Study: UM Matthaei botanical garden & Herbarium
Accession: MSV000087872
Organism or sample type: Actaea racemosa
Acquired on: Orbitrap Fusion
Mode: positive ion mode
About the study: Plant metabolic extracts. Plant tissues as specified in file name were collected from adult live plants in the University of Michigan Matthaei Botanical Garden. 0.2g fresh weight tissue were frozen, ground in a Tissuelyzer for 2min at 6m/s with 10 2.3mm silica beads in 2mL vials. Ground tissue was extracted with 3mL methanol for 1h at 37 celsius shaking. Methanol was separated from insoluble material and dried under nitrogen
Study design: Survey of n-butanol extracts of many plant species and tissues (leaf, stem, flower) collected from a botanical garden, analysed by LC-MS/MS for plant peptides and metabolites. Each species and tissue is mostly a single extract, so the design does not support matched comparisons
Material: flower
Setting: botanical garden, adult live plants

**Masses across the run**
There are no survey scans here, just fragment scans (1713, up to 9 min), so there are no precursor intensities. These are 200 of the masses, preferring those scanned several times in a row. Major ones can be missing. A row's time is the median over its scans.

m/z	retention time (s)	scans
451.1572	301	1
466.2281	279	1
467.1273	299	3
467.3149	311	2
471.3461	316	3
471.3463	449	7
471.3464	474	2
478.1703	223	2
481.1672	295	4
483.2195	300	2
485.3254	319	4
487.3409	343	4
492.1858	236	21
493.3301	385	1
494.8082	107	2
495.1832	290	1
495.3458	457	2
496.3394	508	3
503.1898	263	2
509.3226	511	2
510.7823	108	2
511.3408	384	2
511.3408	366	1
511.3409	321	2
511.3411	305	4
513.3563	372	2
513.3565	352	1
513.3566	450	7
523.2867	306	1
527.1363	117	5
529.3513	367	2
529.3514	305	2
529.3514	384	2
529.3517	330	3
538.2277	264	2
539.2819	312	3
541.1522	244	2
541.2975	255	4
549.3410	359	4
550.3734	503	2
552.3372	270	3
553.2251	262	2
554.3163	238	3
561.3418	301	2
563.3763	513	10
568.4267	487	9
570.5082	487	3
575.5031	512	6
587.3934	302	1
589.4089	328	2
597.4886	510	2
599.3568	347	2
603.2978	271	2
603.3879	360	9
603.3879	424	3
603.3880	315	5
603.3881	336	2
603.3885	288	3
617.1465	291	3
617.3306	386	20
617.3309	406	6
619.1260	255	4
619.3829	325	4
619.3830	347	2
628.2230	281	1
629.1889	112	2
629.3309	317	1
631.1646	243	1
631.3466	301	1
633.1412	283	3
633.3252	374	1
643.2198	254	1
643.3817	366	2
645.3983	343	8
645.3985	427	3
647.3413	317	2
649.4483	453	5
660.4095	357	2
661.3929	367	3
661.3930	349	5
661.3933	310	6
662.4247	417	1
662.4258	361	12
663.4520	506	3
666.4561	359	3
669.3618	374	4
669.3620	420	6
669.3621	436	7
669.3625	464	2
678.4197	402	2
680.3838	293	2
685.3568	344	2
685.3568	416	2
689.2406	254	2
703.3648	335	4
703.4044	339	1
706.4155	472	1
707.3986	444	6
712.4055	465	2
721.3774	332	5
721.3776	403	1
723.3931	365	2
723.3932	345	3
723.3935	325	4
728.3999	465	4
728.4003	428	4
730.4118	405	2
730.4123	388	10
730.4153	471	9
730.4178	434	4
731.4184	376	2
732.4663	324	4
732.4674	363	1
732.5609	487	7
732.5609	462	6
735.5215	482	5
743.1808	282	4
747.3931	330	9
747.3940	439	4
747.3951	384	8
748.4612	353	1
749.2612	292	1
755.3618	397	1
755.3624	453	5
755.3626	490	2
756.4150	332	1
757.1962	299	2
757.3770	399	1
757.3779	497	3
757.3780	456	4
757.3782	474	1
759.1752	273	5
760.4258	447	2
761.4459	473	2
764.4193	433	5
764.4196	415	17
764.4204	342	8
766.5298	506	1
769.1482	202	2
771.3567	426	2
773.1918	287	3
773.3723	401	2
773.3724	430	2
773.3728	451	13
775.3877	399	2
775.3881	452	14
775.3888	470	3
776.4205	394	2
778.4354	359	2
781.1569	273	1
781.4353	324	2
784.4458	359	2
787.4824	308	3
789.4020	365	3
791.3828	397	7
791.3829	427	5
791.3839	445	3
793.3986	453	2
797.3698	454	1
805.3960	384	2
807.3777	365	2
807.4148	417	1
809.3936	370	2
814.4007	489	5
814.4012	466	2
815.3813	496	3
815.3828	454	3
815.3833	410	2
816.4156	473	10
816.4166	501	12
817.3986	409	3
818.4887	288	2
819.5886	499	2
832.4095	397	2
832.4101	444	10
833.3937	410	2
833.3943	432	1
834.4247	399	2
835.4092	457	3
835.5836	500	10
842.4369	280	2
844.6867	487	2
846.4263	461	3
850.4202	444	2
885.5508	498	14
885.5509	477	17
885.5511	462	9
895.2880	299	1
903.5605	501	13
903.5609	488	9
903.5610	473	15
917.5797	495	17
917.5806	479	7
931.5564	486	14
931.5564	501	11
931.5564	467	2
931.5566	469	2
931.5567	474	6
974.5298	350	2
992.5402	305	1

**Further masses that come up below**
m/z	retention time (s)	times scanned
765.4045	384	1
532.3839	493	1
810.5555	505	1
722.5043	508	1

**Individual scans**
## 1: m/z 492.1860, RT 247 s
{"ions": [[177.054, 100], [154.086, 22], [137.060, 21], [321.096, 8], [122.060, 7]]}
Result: C24H30NO10+; most likely C24H29NO10 as [M+H]+. No structure assigned. (p = 0.95).
Peak assignments:
  321.096 C16H17O7+
  177.054 C10H9O3+
  154.086 C8H12NO2+
  137.060 C8H9O2+
  122.060 C7H8NO+

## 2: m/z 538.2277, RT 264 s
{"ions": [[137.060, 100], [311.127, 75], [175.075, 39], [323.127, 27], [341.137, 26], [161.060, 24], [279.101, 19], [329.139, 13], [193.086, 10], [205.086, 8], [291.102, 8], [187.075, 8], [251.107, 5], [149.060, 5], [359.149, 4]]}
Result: Level 3: C26H32O11 | [M+NH4]+ | Dehydrodiconiferyl alcohol 4-O-beta-D-glucopyranoside or isomer | COc1cc(C2Oc3c(OC)cc(C=CCO)cc3C2CO)ccc1OC1OC(CO)C(O)C(O)C1O.
Peak assignments:
  359.149 C20H23O6+
  341.137 C20H21O5+
  329.139 C19H21O5+
  311.127 C19H19O4+
  291.102 C19H15O3+
  279.101 C18H15O3+
  251.107 C17H15O2+
  205.086 C12H13O3+
  193.086 C11H13O3+
  187.075 C12H11O2+
  175.075 C11H11O2+
  161.060 C10H9O2+
  149.060 C9H9O2+
  137.060 C8H9O2+

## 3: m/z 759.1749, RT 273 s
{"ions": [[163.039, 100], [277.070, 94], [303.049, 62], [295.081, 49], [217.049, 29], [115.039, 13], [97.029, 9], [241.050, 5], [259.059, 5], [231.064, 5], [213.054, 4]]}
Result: Tentatively O=C(C=Cc1ccc(O)c(O)c1)OC1C(OCC2OC(Oc3c(-c4ccc(O)c(O)c4)oc4cc(O)cc(O)c4c3=O)C(O)C(O)C2O)OCC(O)C1O or a related isomer (C35H34O19, [M+H]+). (p = 0.52).
Peak assignments:
  303.049 C15H11O7+
  295.081 C14H15O7+
  277.070 C14H13O6+
  259.059 C14H11O5+
  241.050 C14H9O4+
  231.064 C13H11O4+
  217.049 C12H9O4+
  163.039 C9H7O3+
  115.039 C5H7O3+
  97.029 C5H5O2+

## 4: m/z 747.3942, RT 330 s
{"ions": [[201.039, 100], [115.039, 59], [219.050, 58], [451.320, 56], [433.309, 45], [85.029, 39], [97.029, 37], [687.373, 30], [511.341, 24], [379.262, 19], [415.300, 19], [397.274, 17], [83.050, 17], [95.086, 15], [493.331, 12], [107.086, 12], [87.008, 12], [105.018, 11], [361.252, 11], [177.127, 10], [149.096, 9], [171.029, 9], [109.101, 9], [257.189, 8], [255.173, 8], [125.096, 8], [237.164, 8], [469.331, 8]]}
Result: C40H59O13+; most likely C40H58O13 as [M+H]+. No structure assigned. (p = 0.92). Likely class: Steroids and steroid derivatives.
Peak assignments:
  687.373 C38H55O11+ (C2H4O2 lost)
  511.341 C32H47O5+
  493.331 C32H45O4+
  469.331 C30H45O4+
  451.320 C30H43O3+
  433.309 C30H41O2+
  415.300 C30H39O+
  397.274 C26H37O3+
  379.262 C26H35O2+
  361.252 C26H33O+
  257.189 C18H25O+
  237.164 C18H21+
  219.050 C8H11O7+
  177.127 C12H17O+
  171.029 C7H7O5+
  149.096 C10H13O+
  125.096 C8H13O+
  115.039 C5H7O3+
  109.101 C8H13+
  107.086 C8H11+
  105.018 C3H5O4+
  97.029 C5H5O2+
  95.086 C7H11+
  87.008 C3H3O3+
  85.029 C4H5O2+
  83.050 C5H7O+

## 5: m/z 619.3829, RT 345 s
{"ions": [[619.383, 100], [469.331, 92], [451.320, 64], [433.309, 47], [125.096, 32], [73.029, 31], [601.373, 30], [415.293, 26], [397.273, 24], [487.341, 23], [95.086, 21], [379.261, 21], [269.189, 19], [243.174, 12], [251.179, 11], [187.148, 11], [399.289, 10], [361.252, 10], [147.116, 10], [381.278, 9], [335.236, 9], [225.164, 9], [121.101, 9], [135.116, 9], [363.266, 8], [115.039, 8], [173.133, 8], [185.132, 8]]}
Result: Tentatively CC1CC2OC3(OC2C(C)(C)O)C1C1(C)CCC24CC25CCC(OC2OCC(O)C(O)C2O)C(C)(C)C5CC=C4C1(C)C3O or a related isomer (C35H54O9, [M+H]+). (p = 0.55). Likely class: Steroids and steroid derivatives.
Peak assignments:
  619.383 precursor
  601.373 C35H53O8+ (H2O lost)
  487.341 C30H47O5+
  469.331 C30H45O4+
  451.320 C30H43O3+
  399.289 C26H39O3+
  397.273 C26H37O3+
  381.278 C26H37O2+
  335.236 C24H31O+
  251.179 C19H23+
  243.174 C17H23O+
  225.164 C17H21+
  185.132 C14H17+
  173.133 C13H17+
  147.116 C11H15+
  135.116 C10H15+
  125.096 C8H13O+
  115.039 C5H7O3+
  95.086 C7H11+
  73.029 C3H5O2+

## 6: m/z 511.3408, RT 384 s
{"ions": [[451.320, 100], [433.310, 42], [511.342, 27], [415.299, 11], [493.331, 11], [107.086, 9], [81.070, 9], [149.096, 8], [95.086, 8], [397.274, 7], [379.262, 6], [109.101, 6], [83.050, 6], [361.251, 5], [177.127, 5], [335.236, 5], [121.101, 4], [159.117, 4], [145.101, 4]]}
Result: [M+Na]+ of C30H48O5. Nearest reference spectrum alisol F, CC1CC(C(O)C(C)(C)O)OC2CC3(C)C(=C12)CC(O)C1C2(C)CCC(=O)C(C)(C)C2CCC13C; the fit is partial, so an isomer is as likely.
Peak assignments:
  511.342 precursor
  493.331 C30H46NaO4+ (H2O lost)
  145.101 C11H13+
  109.101 C8H13+
  107.086 C8H11+
  95.086 C7H11+
  81.070 C6H9+

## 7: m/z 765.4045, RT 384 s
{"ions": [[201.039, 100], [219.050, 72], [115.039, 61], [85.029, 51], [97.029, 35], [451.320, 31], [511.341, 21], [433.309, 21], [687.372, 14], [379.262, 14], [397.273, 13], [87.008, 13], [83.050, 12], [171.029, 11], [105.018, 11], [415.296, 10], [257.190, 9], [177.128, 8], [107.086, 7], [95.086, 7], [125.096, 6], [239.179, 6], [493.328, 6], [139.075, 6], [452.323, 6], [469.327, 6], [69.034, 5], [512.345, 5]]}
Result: Tentatively CC(=O)OC(C1CC(C)C2C(O)(O1)C(O)C1(C)C3=CCC4C(C)(C)C(OC5OCC(O)C(O)C5OC(=O)CC(=O)O)CCC45CC35CCC21C)C(C)(C)O or a related isomer (C40H60O14, [M+H]+). (p = 0.51). Likely class: Steroids and steroid derivatives.
Peak assignments:
  687.372 C38H55O11+ (C2H6O3 lost)
  511.341 C32H47O5+
  451.320 C30H43O3+
  433.309 C30H41O2+
  397.273 C26H37O3+
  379.262 C26H35O2+
  257.190 C18H25O+
  239.179 C18H23+
  219.050 C8H11O7+
  177.128 C12H17O+
  171.029 C7H7O5+
  139.075 C8H11O2+
  125.096 C8H13O+
  115.039 C5H7O3+
  107.086 C8H11+
  105.018 C3H5O4+
  97.029 C5H5O2+
  95.086 C7H11+
  87.008 C3H3O3+
  85.029 C4H5O2+
  83.050 C5H7O+
  69.034 C4H5O+

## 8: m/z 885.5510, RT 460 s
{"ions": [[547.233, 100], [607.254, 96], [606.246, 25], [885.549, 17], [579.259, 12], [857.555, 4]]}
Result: Tentatively Pheophytin-b, C=Cc1c(C)c2cc3nc(c4c5[nH]c(cc6nc(cc1[nH]2)C(C=O)=C6CC)c(C)c5C(=O)C4C(=O)OC)C(CCC(=O)OCC=C(C)CCCC(C)CCCC(C)CCCC(C)C)C3C or a related isomer (C55H72N4O6, [M+H]+). (p = 0.67).
Peak assignments:
  885.549 precursor
  857.555 C54H73N4O5+ (CO lost)
  607.254 C35H35N4O6+
  606.246 C35H34N4O6+•
  579.259 C34H35N4O5+
  547.233 C33H31N4O4+

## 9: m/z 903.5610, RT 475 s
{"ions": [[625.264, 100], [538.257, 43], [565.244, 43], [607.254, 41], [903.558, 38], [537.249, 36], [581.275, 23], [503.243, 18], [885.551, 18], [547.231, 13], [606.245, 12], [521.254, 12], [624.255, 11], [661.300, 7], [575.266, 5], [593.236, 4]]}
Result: Tentatively C=Cc1c(C)c2cc3nc(c4c5nc(cc6[nH]c(cc1[nH]2)c(C)c6CC)C(C)=C5C(=O)OC4(O)C(=O)OC)C(CCC(=O)OCC=C(C)CCCC(C)CCCC(C)CCCC(C)C)C3C or a related isomer (C55H74N4O7, [M+H]+). (p = 0.63).
Peak assignments:
  903.558 precursor
  885.551 C55H73N4O6+ (H2O lost)
  661.300 C39H41N4O6+
  625.264 C35H37N4O7+
  607.254 C35H35N4O6+
  606.245 C35H34N4O6+•
  581.275 C34H37N4O5+
  575.266 C35H35N4O4+
  565.244 C33H33N4O5+
  547.231 C30H33N3O7+•
  537.249 C32H33N4O4+

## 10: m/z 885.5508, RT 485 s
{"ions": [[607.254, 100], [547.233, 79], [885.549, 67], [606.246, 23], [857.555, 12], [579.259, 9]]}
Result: Appears at about the same time as scan 9, and the two masses fit one molecule, C55H74N4O7, as [M+H]+ there and [M+H-H2O]+ here. Going by this scan only: Tentatively Pheophytin-b, C=Cc1c(C)c2cc3nc(c4c5[nH]c(cc6nc(cc1[nH]2)C(C=O)=C6CC)c(C)c5C(=O)C4C(=O)OC)C(CCC(=O)OCC=C(C)CCCC(C)CCCC(C)CCCC(C)C)C3C or a related isomer (C55H72N4O6, [M+H]+). (p = 0.67). Likely class: Tetrapyrroles and derivatives.
Peak assignments:
  885.549 precursor
  857.555 C54H73N4O5+ (CO lost)
  607.254 C35H35N4O6+
  606.246 C35H34N4O6+•
  579.259 C34H35N4O5+
  547.233 C33H31N4O4+

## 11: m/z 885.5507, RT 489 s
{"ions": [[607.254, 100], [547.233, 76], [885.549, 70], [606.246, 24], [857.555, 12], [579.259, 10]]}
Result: Tentatively Pheophytin-b, C=Cc1c(C)c2cc3nc(c4c5[nH]c(cc6nc(cc1[nH]2)C(C=O)=C6CC)c(C)c5C(=O)C4C(=O)OC)C(CCC(=O)OCC=C(C)CCCC(C)CCCC(C)CCCC(C)C)C3C or a related isomer (C55H72N4O6, [M+H]+). (p = 0.67).
Peak assignments:
  885.549 precursor
  857.555 C54H73N4O5+ (CO lost)
  607.254 C35H35N4O6+
  606.246 C35H34N4O6+•
  579.259 C34H35N4O5+
  547.233 C33H31N4O4+

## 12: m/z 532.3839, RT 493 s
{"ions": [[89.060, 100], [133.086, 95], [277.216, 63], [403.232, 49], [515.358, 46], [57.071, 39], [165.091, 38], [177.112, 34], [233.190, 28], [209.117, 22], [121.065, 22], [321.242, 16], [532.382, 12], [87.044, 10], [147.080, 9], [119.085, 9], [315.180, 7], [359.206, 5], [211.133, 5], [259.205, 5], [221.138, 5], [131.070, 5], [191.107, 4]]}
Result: [M+NH4]+ of C28H50O8, probably CC(C)(C)CC(C)(C)c1ccc(OCCOCCOCCOCCOCCOCCOCCO)cc1. (p = 0.75).
Peak assignments:
  532.382 precursor
  515.358 C28H51O8+ (NH3 lost)
  403.232 C20H35O8+ (piece *c1ccc(OCCOCCOCCOCCOCCOCCOCCO)cc1)
  359.206 C18H31O7+
  315.180 C16H27O6+
  277.216 C18H29O2+ (piece *CCOCCOc1ccc(C(C)(C)CC(C)(C)C)cc1)
  259.205 C18H27O+
  233.190 C16H25O+ (piece *CCOc1ccc(C(C)(C)CC(C)(C)C)cc1)
  211.133 C12H19O3+
  209.117 C12H17O3+
  191.107 C12H15O2+
  165.091 C10H13O2+
  147.080 C10H11O+
  131.070 C6H11O3+
  121.065 C8H9O+
  119.085 C9H11+
  87.044 C4H7O2+
  57.071 C4H9+ (piece *C(C)(C)C)
Chance of each structure for C28H50O8 [M+NH4]+:
  75% CC(C)(C)CC(C)(C)c1ccc(OCCOCCOCCOCCOCCOCCOCCO)cc1
  25% something else

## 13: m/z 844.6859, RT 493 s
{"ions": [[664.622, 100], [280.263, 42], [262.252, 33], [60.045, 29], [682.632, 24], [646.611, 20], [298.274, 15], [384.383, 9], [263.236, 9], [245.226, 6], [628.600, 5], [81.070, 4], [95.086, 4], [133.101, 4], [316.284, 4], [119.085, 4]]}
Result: A weak lead: HexCer 42:1;O4, C48H93NO10, [M+H]+. (p = 0.62).
Peak assignments:
  682.632 C42H84NO5+
  664.622 C42H82NO4+
  646.611 C42H80NO3+
  384.383 C24H50NO2+
  316.284 C18H38NO3+
  298.274 C18H36NO2+
  280.263 C18H34NO+
  263.236 C18H31O+
  262.252 C18H32N+
  245.226 C18H29+
  133.101 C10H13+
  119.085 C9H11+
  95.086 C7H11+
  81.070 C6H9+
  60.045 C2H6NO+

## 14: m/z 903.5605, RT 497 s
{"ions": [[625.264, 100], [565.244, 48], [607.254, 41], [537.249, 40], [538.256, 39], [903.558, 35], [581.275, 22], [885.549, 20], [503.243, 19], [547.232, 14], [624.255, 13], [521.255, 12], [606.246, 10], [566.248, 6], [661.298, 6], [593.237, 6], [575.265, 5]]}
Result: Tentatively C=Cc1c(C)c2cc3nc(c4c5nc(cc6[nH]c(cc1[nH]2)c(C)c6CC)C(C)=C5C(=O)OC4(O)C(=O)OC)C(CCC(=O)OCC=C(C)CCCC(C)CCCC(C)CCCC(C)C)C3C or a related isomer (C55H74N4O7, [M+H]+). (p = 0.62).
Peak assignments:
  903.558 precursor
  885.549 C55H73N4O6+ (H2O lost)
  625.264 C35H37N4O7+
  624.255 C35H36N4O7+•
  607.254 C35H35N4O6+
  606.246 C35H34N4O6+•
  593.237 C34H33N4O6+
  581.275 C34H37N4O5+
  575.265 C35H35N4O4+
  565.244 C33H33N4O5+
  538.256 C29H36N3O7+
  537.249 C32H33N4O4+

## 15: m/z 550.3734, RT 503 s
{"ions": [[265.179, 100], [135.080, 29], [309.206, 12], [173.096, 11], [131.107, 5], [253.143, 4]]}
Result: [M+NH4]+ of C31H48O7; best candidate, uncertain: CCCCOCCOCC(O)COc1ccc(C(C)(C)c2ccc(OCC(O)COCCCC)cc2)cc1. (p = 0.65).
Peak assignments:
  309.206 C18H29O4+
  265.179 C16H25O3+
  253.143 C14H21O4+
  173.096 C12H13O+
  135.080 C9H11O+
  131.107 C7H15O2+
Chance of each structure for C31H48O7 [M+NH4]+:
  65% CCCCOCCOCC(O)COc1ccc(C(C)(C)c2ccc(OCC(O)COCCCC)cc2)cc1
  3% CC(C)COCCOCC(O)COc1ccc(C(C)(C)c2ccc(OCC(O)COCC(C)C)cc2)cc1 (in silico)
  32% something else

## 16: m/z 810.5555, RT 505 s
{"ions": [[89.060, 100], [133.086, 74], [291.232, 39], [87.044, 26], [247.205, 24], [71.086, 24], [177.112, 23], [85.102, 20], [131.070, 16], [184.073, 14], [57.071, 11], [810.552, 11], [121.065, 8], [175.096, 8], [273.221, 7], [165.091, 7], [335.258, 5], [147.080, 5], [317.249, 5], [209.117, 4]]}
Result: Tentatively CCCCCCCCCc1ccc(OCCOCCOCCOCCOCCOCCOCCOCCOCCOCCOCCOCCOCCO)cc1 or a related isomer (C41H76O14, [M+NH4]+). (p = 0.52).
Peak assignments:
  810.552 precursor
  335.258 C21H35O3+
  317.249 C21H33O2+
  291.232 C19H31O2+
  273.221 C19H29O+
  247.205 C17H27O+
  209.117 C12H17O3+
  177.112 C8H17O4+
  175.096 C8H15O4+
  165.091 C10H13O2+
  147.080 C10H11O+
  133.086 C6H13O3+
  131.070 C6H11O3+
  121.065 C8H9O+
  89.060 C4H9O2+
  87.044 C4H7O2+
  85.102 C6H13+
  71.086 C5H11+
  57.071 C4H9+
Chance of each structure for C41H76O14 [M+NH4]+:
  23% CCCCCCCCCc1ccc(OCCOCCOCCOCCOCCOCCOCCOCCOCCOCCOCCOCCOCCO)cc1
  5% CCCCCCC(C)(C)c1ccc(OCCOCCOCCOCCOCCOCCOCCOCCOCCOCCOCCOCCOCCO)cc1
  5% CCC(C)CCC(CC)c1ccc(OCCOCCOCCOCCOCCOCCOCCOCCOCCOCCOCCOCCOCCO)cc1
  3% CCCCCC(C)(CC)c1ccc(OCCOCCOCCOCCOCCOCCOCCOCCOCCOCCOCCOCCOCCO)cc1
  64% something else

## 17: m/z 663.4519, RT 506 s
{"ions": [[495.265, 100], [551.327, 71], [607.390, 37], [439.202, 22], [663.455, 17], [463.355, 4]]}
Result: Neutral formula C42H63O4P ([M+H]+); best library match Tris(2,4-di-tert-butylphenyl)phosphate, SMILES C(C)(C)(C)c1cc(C(C)(C)C)ccc1OP(=O)(Oc1ccc(C(C)(C)C)cc1C(C)(C)C)Oc1ccc(C(C)(C)C)cc1C(C)(C)C.
Peak assignments:
  663.455 precursor
  607.390 C38H56O4P+ (C4H8 lost)
  551.327 C34H48O4P+
  495.265 C30H40O4P+
  439.202 C26H32O4P+

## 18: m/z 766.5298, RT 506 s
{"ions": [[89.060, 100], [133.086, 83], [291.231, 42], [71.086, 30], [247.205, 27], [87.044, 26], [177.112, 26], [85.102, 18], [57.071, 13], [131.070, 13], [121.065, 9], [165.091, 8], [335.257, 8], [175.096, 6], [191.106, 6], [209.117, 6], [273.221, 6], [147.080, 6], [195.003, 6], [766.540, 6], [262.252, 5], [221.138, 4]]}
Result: Tentatively CCCCCCCCCc1ccc(OCCOCCOCCOCCOCCOCCOCCOCCOCCOCCOCCOCCO)cc1 or a related isomer (C39H72O13, [M+NH4]+). (p = 0.52).
Peak assignments:
  766.540 precursor
  335.257 C21H35O3+
  291.231 C19H31O2+
  273.221 C19H29O+
  262.252 C18H32N+
  247.205 C17H27O+
  221.138 C10H21O5+
  209.117 C12H17O3+
  191.106 C12H15O2+
  177.112 C8H17O4+
  175.096 C8H15O4+
  165.091 C10H13O2+
  147.080 C10H11O+
  133.086 C6H13O3+
  131.070 C6H11O3+
  121.065 C8H9O+
  89.060 C4H9O2+
  87.044 C4H7O2+
  85.102 C6H13+
  71.086 C5H11+
  57.071 C4H9+
Chance of each structure for C39H72O13 [M+NH4]+:
  33% CCCCCCCCCc1ccc(OCCOCCOCCOCCOCCOCCOCCOCCOCCOCCOCCOCCO)cc1
  4% CCCCCCC(C)(C)c1ccc(OCCOCCOCCOCCOCCOCCOCCOCCOCCOCCOCCOCCO)cc1
  63% something else

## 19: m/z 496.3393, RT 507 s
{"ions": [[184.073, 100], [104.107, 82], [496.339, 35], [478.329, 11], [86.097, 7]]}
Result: Fragments are those of a lysophosphatidylcholine. Mass fits LPC 16:0, C24H50NO7P, as [M+H]+.
Peak assignments:
  496.339 precursor
  478.329 C24H49NO6P+ (H2O lost)
  184.073 C5H15NO4P+
  104.107 C5H14NO+
  86.097 C5H12N+

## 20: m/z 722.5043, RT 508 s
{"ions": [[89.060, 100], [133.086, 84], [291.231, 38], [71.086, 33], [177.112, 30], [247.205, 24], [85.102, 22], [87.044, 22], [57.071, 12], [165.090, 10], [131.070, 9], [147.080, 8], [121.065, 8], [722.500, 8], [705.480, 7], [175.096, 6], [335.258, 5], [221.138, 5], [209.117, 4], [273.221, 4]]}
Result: Tentatively CCCCCCCCCc1ccc(OCCOCCOCCOCCOCCOCCOCCOCCOCCOCCOCCO)cc1 or a related isomer (C37H68O12, [M+NH4]+). (p = 0.52).
Peak assignments:
  722.500 precursor
  705.480 C37H69O12+ (NH3 lost)
  335.258 C21H35O3+
  291.231 C19H31O2+
  273.221 C19H29O+
  247.205 C17H27O+
  221.138 C10H21O5+
  209.117 C12H17O3+
  177.112 C8H17O4+
  175.096 C8H15O4+
  165.090 C10H13O2+
  147.080 C10H11O+
  133.086 C6H13O3+
  131.070 C6H11O3+
  121.065 C8H9O+
  89.060 C4H9O2+
  87.044 C4H7O2+
  85.102 C6H13+
  71.086 C5H11+
  57.071 C4H9+
Chance of each structure for C37H68O12 [M+NH4]+:
  37% CCCCCCCCCc1ccc(OCCOCCOCCOCCOCCOCCOCCOCCOCCOCCOCCO)cc1
  11% CCCCCCC(C)(C)c1ccc(OCCOCCOCCOCCOCCOCCOCCOCCOCCOCCOCCO)cc1
  6% CCC(C)CCC(CC)c1ccc(OCCOCCOCCOCCOCCOCCOCCOCCOCCOCCOCCO)cc1
  46% something else

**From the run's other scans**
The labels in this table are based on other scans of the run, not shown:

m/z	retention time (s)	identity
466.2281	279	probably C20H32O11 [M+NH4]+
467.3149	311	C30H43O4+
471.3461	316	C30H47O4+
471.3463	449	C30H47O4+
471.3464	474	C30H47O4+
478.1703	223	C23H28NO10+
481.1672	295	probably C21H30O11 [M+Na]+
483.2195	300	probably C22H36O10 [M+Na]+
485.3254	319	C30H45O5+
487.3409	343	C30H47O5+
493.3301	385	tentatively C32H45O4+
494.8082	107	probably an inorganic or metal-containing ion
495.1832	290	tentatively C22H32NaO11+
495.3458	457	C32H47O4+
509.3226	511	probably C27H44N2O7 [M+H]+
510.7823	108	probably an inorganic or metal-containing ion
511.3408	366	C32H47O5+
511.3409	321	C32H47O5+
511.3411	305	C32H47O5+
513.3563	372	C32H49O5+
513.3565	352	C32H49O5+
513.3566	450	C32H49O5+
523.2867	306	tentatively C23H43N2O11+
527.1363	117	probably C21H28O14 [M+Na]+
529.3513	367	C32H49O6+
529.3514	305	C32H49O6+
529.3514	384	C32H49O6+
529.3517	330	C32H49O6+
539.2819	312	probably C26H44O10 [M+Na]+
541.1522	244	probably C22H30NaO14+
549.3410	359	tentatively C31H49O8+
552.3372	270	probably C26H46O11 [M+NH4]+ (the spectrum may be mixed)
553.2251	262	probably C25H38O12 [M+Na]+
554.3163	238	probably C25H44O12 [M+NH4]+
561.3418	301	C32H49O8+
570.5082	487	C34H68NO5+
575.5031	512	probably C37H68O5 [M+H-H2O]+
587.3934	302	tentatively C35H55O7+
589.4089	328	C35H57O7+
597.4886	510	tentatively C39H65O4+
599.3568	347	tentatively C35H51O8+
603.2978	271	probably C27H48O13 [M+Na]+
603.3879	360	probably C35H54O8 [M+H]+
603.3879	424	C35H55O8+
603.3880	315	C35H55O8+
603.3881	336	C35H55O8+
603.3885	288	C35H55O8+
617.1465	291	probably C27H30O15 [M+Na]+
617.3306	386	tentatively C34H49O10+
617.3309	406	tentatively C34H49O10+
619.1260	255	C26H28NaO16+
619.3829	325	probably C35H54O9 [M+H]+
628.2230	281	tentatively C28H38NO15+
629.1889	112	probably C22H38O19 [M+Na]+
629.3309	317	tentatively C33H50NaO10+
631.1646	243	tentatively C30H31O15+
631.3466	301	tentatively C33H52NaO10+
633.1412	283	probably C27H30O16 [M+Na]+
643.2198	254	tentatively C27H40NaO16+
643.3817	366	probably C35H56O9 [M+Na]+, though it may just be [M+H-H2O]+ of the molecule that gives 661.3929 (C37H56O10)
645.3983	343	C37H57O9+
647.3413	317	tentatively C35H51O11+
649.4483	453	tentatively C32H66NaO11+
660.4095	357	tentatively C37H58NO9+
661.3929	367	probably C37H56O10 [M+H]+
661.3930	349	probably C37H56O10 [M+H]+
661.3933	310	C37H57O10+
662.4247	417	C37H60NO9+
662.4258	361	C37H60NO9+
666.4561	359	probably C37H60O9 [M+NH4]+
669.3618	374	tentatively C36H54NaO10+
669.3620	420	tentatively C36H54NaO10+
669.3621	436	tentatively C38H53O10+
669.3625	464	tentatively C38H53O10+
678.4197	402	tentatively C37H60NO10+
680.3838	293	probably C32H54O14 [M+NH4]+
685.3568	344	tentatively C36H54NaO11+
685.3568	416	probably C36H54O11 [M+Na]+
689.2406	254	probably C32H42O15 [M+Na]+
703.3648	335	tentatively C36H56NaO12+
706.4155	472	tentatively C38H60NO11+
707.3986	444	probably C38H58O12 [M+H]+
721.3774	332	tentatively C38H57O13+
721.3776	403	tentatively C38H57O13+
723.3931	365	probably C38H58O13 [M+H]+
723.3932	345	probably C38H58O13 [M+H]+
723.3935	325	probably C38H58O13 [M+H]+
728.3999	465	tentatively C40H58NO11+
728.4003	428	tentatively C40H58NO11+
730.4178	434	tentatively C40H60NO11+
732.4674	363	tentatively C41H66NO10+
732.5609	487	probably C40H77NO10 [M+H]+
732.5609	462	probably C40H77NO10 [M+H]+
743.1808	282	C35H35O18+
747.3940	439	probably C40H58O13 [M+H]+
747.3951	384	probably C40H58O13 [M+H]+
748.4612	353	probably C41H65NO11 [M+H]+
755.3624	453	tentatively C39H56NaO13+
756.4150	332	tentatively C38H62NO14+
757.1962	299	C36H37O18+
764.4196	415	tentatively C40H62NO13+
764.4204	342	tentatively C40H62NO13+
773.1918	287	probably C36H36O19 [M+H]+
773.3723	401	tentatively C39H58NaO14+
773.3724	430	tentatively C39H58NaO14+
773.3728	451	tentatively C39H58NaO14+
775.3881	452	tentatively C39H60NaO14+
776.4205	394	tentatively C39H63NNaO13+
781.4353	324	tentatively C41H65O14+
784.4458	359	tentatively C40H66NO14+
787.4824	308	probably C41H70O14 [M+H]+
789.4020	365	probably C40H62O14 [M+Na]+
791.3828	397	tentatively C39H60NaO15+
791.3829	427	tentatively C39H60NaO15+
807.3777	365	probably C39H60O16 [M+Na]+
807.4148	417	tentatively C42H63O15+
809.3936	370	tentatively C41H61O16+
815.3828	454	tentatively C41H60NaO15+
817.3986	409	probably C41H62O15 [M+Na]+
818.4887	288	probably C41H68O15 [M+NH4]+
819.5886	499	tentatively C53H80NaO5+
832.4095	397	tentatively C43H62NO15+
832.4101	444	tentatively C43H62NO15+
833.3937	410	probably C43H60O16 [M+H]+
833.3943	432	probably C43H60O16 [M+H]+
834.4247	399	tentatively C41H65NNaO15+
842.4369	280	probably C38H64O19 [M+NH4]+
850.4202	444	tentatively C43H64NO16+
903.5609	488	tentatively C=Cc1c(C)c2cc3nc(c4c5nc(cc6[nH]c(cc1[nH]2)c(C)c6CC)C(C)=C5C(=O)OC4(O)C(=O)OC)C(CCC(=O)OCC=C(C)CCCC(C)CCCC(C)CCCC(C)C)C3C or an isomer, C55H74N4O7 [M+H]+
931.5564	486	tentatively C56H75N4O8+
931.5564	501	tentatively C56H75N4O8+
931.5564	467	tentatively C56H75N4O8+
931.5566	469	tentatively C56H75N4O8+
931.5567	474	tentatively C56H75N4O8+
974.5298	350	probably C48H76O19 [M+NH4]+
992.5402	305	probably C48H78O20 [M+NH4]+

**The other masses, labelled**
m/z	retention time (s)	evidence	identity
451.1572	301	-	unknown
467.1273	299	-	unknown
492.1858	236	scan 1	probably C24H29NO10 [M+H]+
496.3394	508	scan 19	LPC 16:0, C24H50NO7P [M+H]+
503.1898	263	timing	probably [M+H-H2O]+ of the molecule that gives 538.2277 (C26H32O11)
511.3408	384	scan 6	tentatively alisol F or an isomer, C30H48O5 [M+Na]+
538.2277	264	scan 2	tentatively Dehydrodiconiferyl alcohol 4-O-beta-D-glucopyranoside or an isomer, C26H32O11 [M+NH4]+
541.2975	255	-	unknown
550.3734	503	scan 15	tentatively CCCCOCCOCC(O)COc1ccc(C(C)(C)c2ccc(OCC(O)COCCCC)cc2)cc1, C31H48O7 [M+NH4]+, usually a lab contaminant
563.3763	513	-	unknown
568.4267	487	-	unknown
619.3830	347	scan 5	tentatively CC1CC2OC3(OC2C(C)(C)O)C1C1(C)CCC24CC25CCC(OC2OCC(O)C(O)C2O)C(C)(C)C5CC=C4C1(C)C3O or an isomer, C35H54O9 [M+H]+
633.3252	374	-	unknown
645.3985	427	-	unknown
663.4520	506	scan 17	putatively Tris(2,4-di-tert-butylphenyl)phosphate, C42H63O4P [M+H]+, usually a lab contaminant
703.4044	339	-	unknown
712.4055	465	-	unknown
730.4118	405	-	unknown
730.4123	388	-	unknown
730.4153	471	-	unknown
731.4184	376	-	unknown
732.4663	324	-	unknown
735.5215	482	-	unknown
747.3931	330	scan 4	probably C40H58O13 [M+H]+
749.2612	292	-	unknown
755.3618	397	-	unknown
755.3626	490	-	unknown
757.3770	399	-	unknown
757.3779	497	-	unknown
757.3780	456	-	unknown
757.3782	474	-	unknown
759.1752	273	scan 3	tentatively O=C(C=Cc1ccc(O)c(O)c1)OC1C(OCC2OC(Oc3c(-c4ccc(O)c(O)c4)oc4cc(O)cc(O)c4c3=O)C(O)C(O)C2O)OCC(O)C1O or an isomer, C35H34O19 [M+H]+
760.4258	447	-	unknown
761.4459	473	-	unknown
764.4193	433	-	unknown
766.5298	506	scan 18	tentatively CCCCCCCCCc1ccc(OCCOCCOCCOCCOCCOCCOCCOCCOCCOCCOCCOCCO)cc1 or an isomer, C39H72O13 [M+NH4]+, usually a lab contaminant
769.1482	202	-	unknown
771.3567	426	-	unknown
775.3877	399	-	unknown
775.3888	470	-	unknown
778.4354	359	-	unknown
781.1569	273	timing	probably [M+Na]+ of the molecule that gives 759.1752 (C35H34O19)
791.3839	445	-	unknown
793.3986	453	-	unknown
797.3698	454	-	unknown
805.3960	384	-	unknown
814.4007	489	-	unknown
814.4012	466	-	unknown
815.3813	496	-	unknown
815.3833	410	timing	probably [M+H-H2O]+ of the molecule that gives 833.3937 (C43H60O16)
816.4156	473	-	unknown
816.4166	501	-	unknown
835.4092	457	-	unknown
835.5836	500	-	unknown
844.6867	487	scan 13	tentatively HexCer 42:1;O4, C48H93NO10 [M+H]+
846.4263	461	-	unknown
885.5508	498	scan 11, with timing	tentatively Pheophytin-b or an isomer, C55H72N4O6 [M+H]+, though it may just be [M+H-H2O]+ of the molecule that gives 903.5605 (C55H74N4O7)
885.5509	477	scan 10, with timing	tentatively Pheophytin-b or an isomer, C55H72N4O6 [M+H]+, though it may just be [M+H-H2O]+ of the molecule that gives 903.5610 (C55H74N4O7)
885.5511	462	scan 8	tentatively Pheophytin-b or an isomer, C55H72N4O6 [M+H]+
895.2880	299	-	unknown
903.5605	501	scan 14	tentatively C=Cc1c(C)c2cc3nc(c4c5nc(cc6[nH]c(cc1[nH]2)c(C)c6CC)C(C)=C5C(=O)OC4(O)C(=O)OC)C(CCC(=O)OCC=C(C)CCCC(C)CCCC(C)CCCC(C)C)C3C or an isomer, C55H74N4O7 [M+H]+
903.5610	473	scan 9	tentatively C=Cc1c(C)c2cc3nc(c4c5nc(cc6[nH]c(cc1[nH]2)c(C)c6CC)C(C)=C5C(=O)OC4(O)C(=O)OC)C(CCC(=O)OCC=C(C)CCCC(C)CCCC(C)CCCC(C)C)C3C or an isomer, C55H74N4O7 [M+H]+
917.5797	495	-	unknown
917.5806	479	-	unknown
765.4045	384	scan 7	tentatively CC(=O)OC(C1CC(C)C2C(O)(O1)C(O)C1(C)C3=CCC4C(C)(C)C(OC5OCC(O)C(O)C5OC(=O)CC(=O)O)CCC45CC35CCC21C)C(C)(C)O or an isomer, C40H60O14 [M+H]+
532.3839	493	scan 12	likely CC(C)(C)CC(C)(C)c1ccc(OCCOCCOCCOCCOCCOCCOCCO)cc1, C28H50O8 [M+NH4]+, usually a lab contaminant
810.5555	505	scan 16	tentatively CCCCCCCCCc1ccc(OCCOCCOCCOCCOCCOCCOCCOCCOCCOCCOCCOCCOCCO)cc1 or an isomer, C41H76O14 [M+NH4]+, usually a lab contaminant
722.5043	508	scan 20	tentatively CCCCCCCCCc1ccc(OCCOCCOCCOCCOCCOCCOCCOCCOCCOCCOCCO)cc1 or an isomer, C37H68O12 [M+NH4]+, usually a lab contaminant

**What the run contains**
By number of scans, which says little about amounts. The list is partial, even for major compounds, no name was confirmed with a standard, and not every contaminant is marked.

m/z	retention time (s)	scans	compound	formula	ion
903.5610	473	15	tentatively C=Cc1c(C)c2cc3nc(c4c5nc(cc6[nH]c(cc1[nH]2)c(C)c6CC)C(C)=C5C(=O)OC4(O)C(=O)OC)C(CCC(=O)OCC=C(C)CCCC(C)CCCC(C)CCCC(C)C)C3C or an isomer	C55H74N4O7	[M+H]+
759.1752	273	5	tentatively O=C(C=Cc1ccc(O)c(O)c1)OC1C(OCC2OC(Oc3c(-c4ccc(O)c(O)c4)oc4cc(O)cc(O)c4c3=O)C(O)C(O)C2O)OCC(O)C1O or an isomer	C35H34O19	[M+H]+
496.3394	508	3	LPC 16:0	C24H50NO7P	[M+H]+
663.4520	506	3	putatively Tris(2,4-di-tert-butylphenyl)phosphate, usually a lab contaminant	C42H63O4P	[M+H]+
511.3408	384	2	tentatively alisol F or an isomer	C30H48O5	[M+Na]+
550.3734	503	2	tentatively CCCCOCCOCC(O)COc1ccc(C(C)(C)c2ccc(OCC(O)COCCCC)cc2)cc1, usually a lab contaminant	C31H48O7	[M+NH4]+
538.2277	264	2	tentatively Dehydrodiconiferyl alcohol 4-O-beta-D-glucopyranoside or an isomer	C26H32O11	[M+NH4]+
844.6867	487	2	tentatively HexCer 42:1;O4	C48H93NO10	[M+H]+
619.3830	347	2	tentatively CC1CC2OC3(OC2C(C)(C)O)C1C1(C)CCC24CC25CCC(OC2OCC(O)C(O)C2O)C(C)(C)C5CC=C4C1(C)C3O or an isomer	C35H54O9	[M+H]+
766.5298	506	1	tentatively CCCCCCCCCc1ccc(OCCOCCOCCOCCOCCOCCOCCOCCOCCOCCOCCOCCO)cc1 or an isomer, usually a lab contaminant	C39H72O13	[M+NH4]+
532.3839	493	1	likely CC(C)(C)CC(C)(C)c1ccc(OCCOCCOCCOCCOCCOCCOCCO)cc1, usually a lab contaminant	C28H50O8	[M+NH4]+
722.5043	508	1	tentatively CCCCCCCCCc1ccc(OCCOCCOCCOCCOCCOCCOCCOCCOCCOCCOCCO)cc1 or an isomer, usually a lab contaminant	C37H68O12	[M+NH4]+
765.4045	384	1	tentatively CC(=O)OC(C1CC(C)C2C(O)(O1)C(O)C1(C)C3=CCC4C(C)(C)C(OC5OCC(O)C(O)C5OC(=O)CC(=O)O)CCC45CC35CCC21C)C(C)(C)O or an isomer	C40H60O14	[M+H]+
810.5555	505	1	tentatively CCCCCCCCCc1ccc(OCCOCCOCCOCCOCCOCCOCCOCCOCCOCCOCCOCCOCCO)cc1 or an isomer, usually a lab contaminant	C41H76O14	[M+NH4]+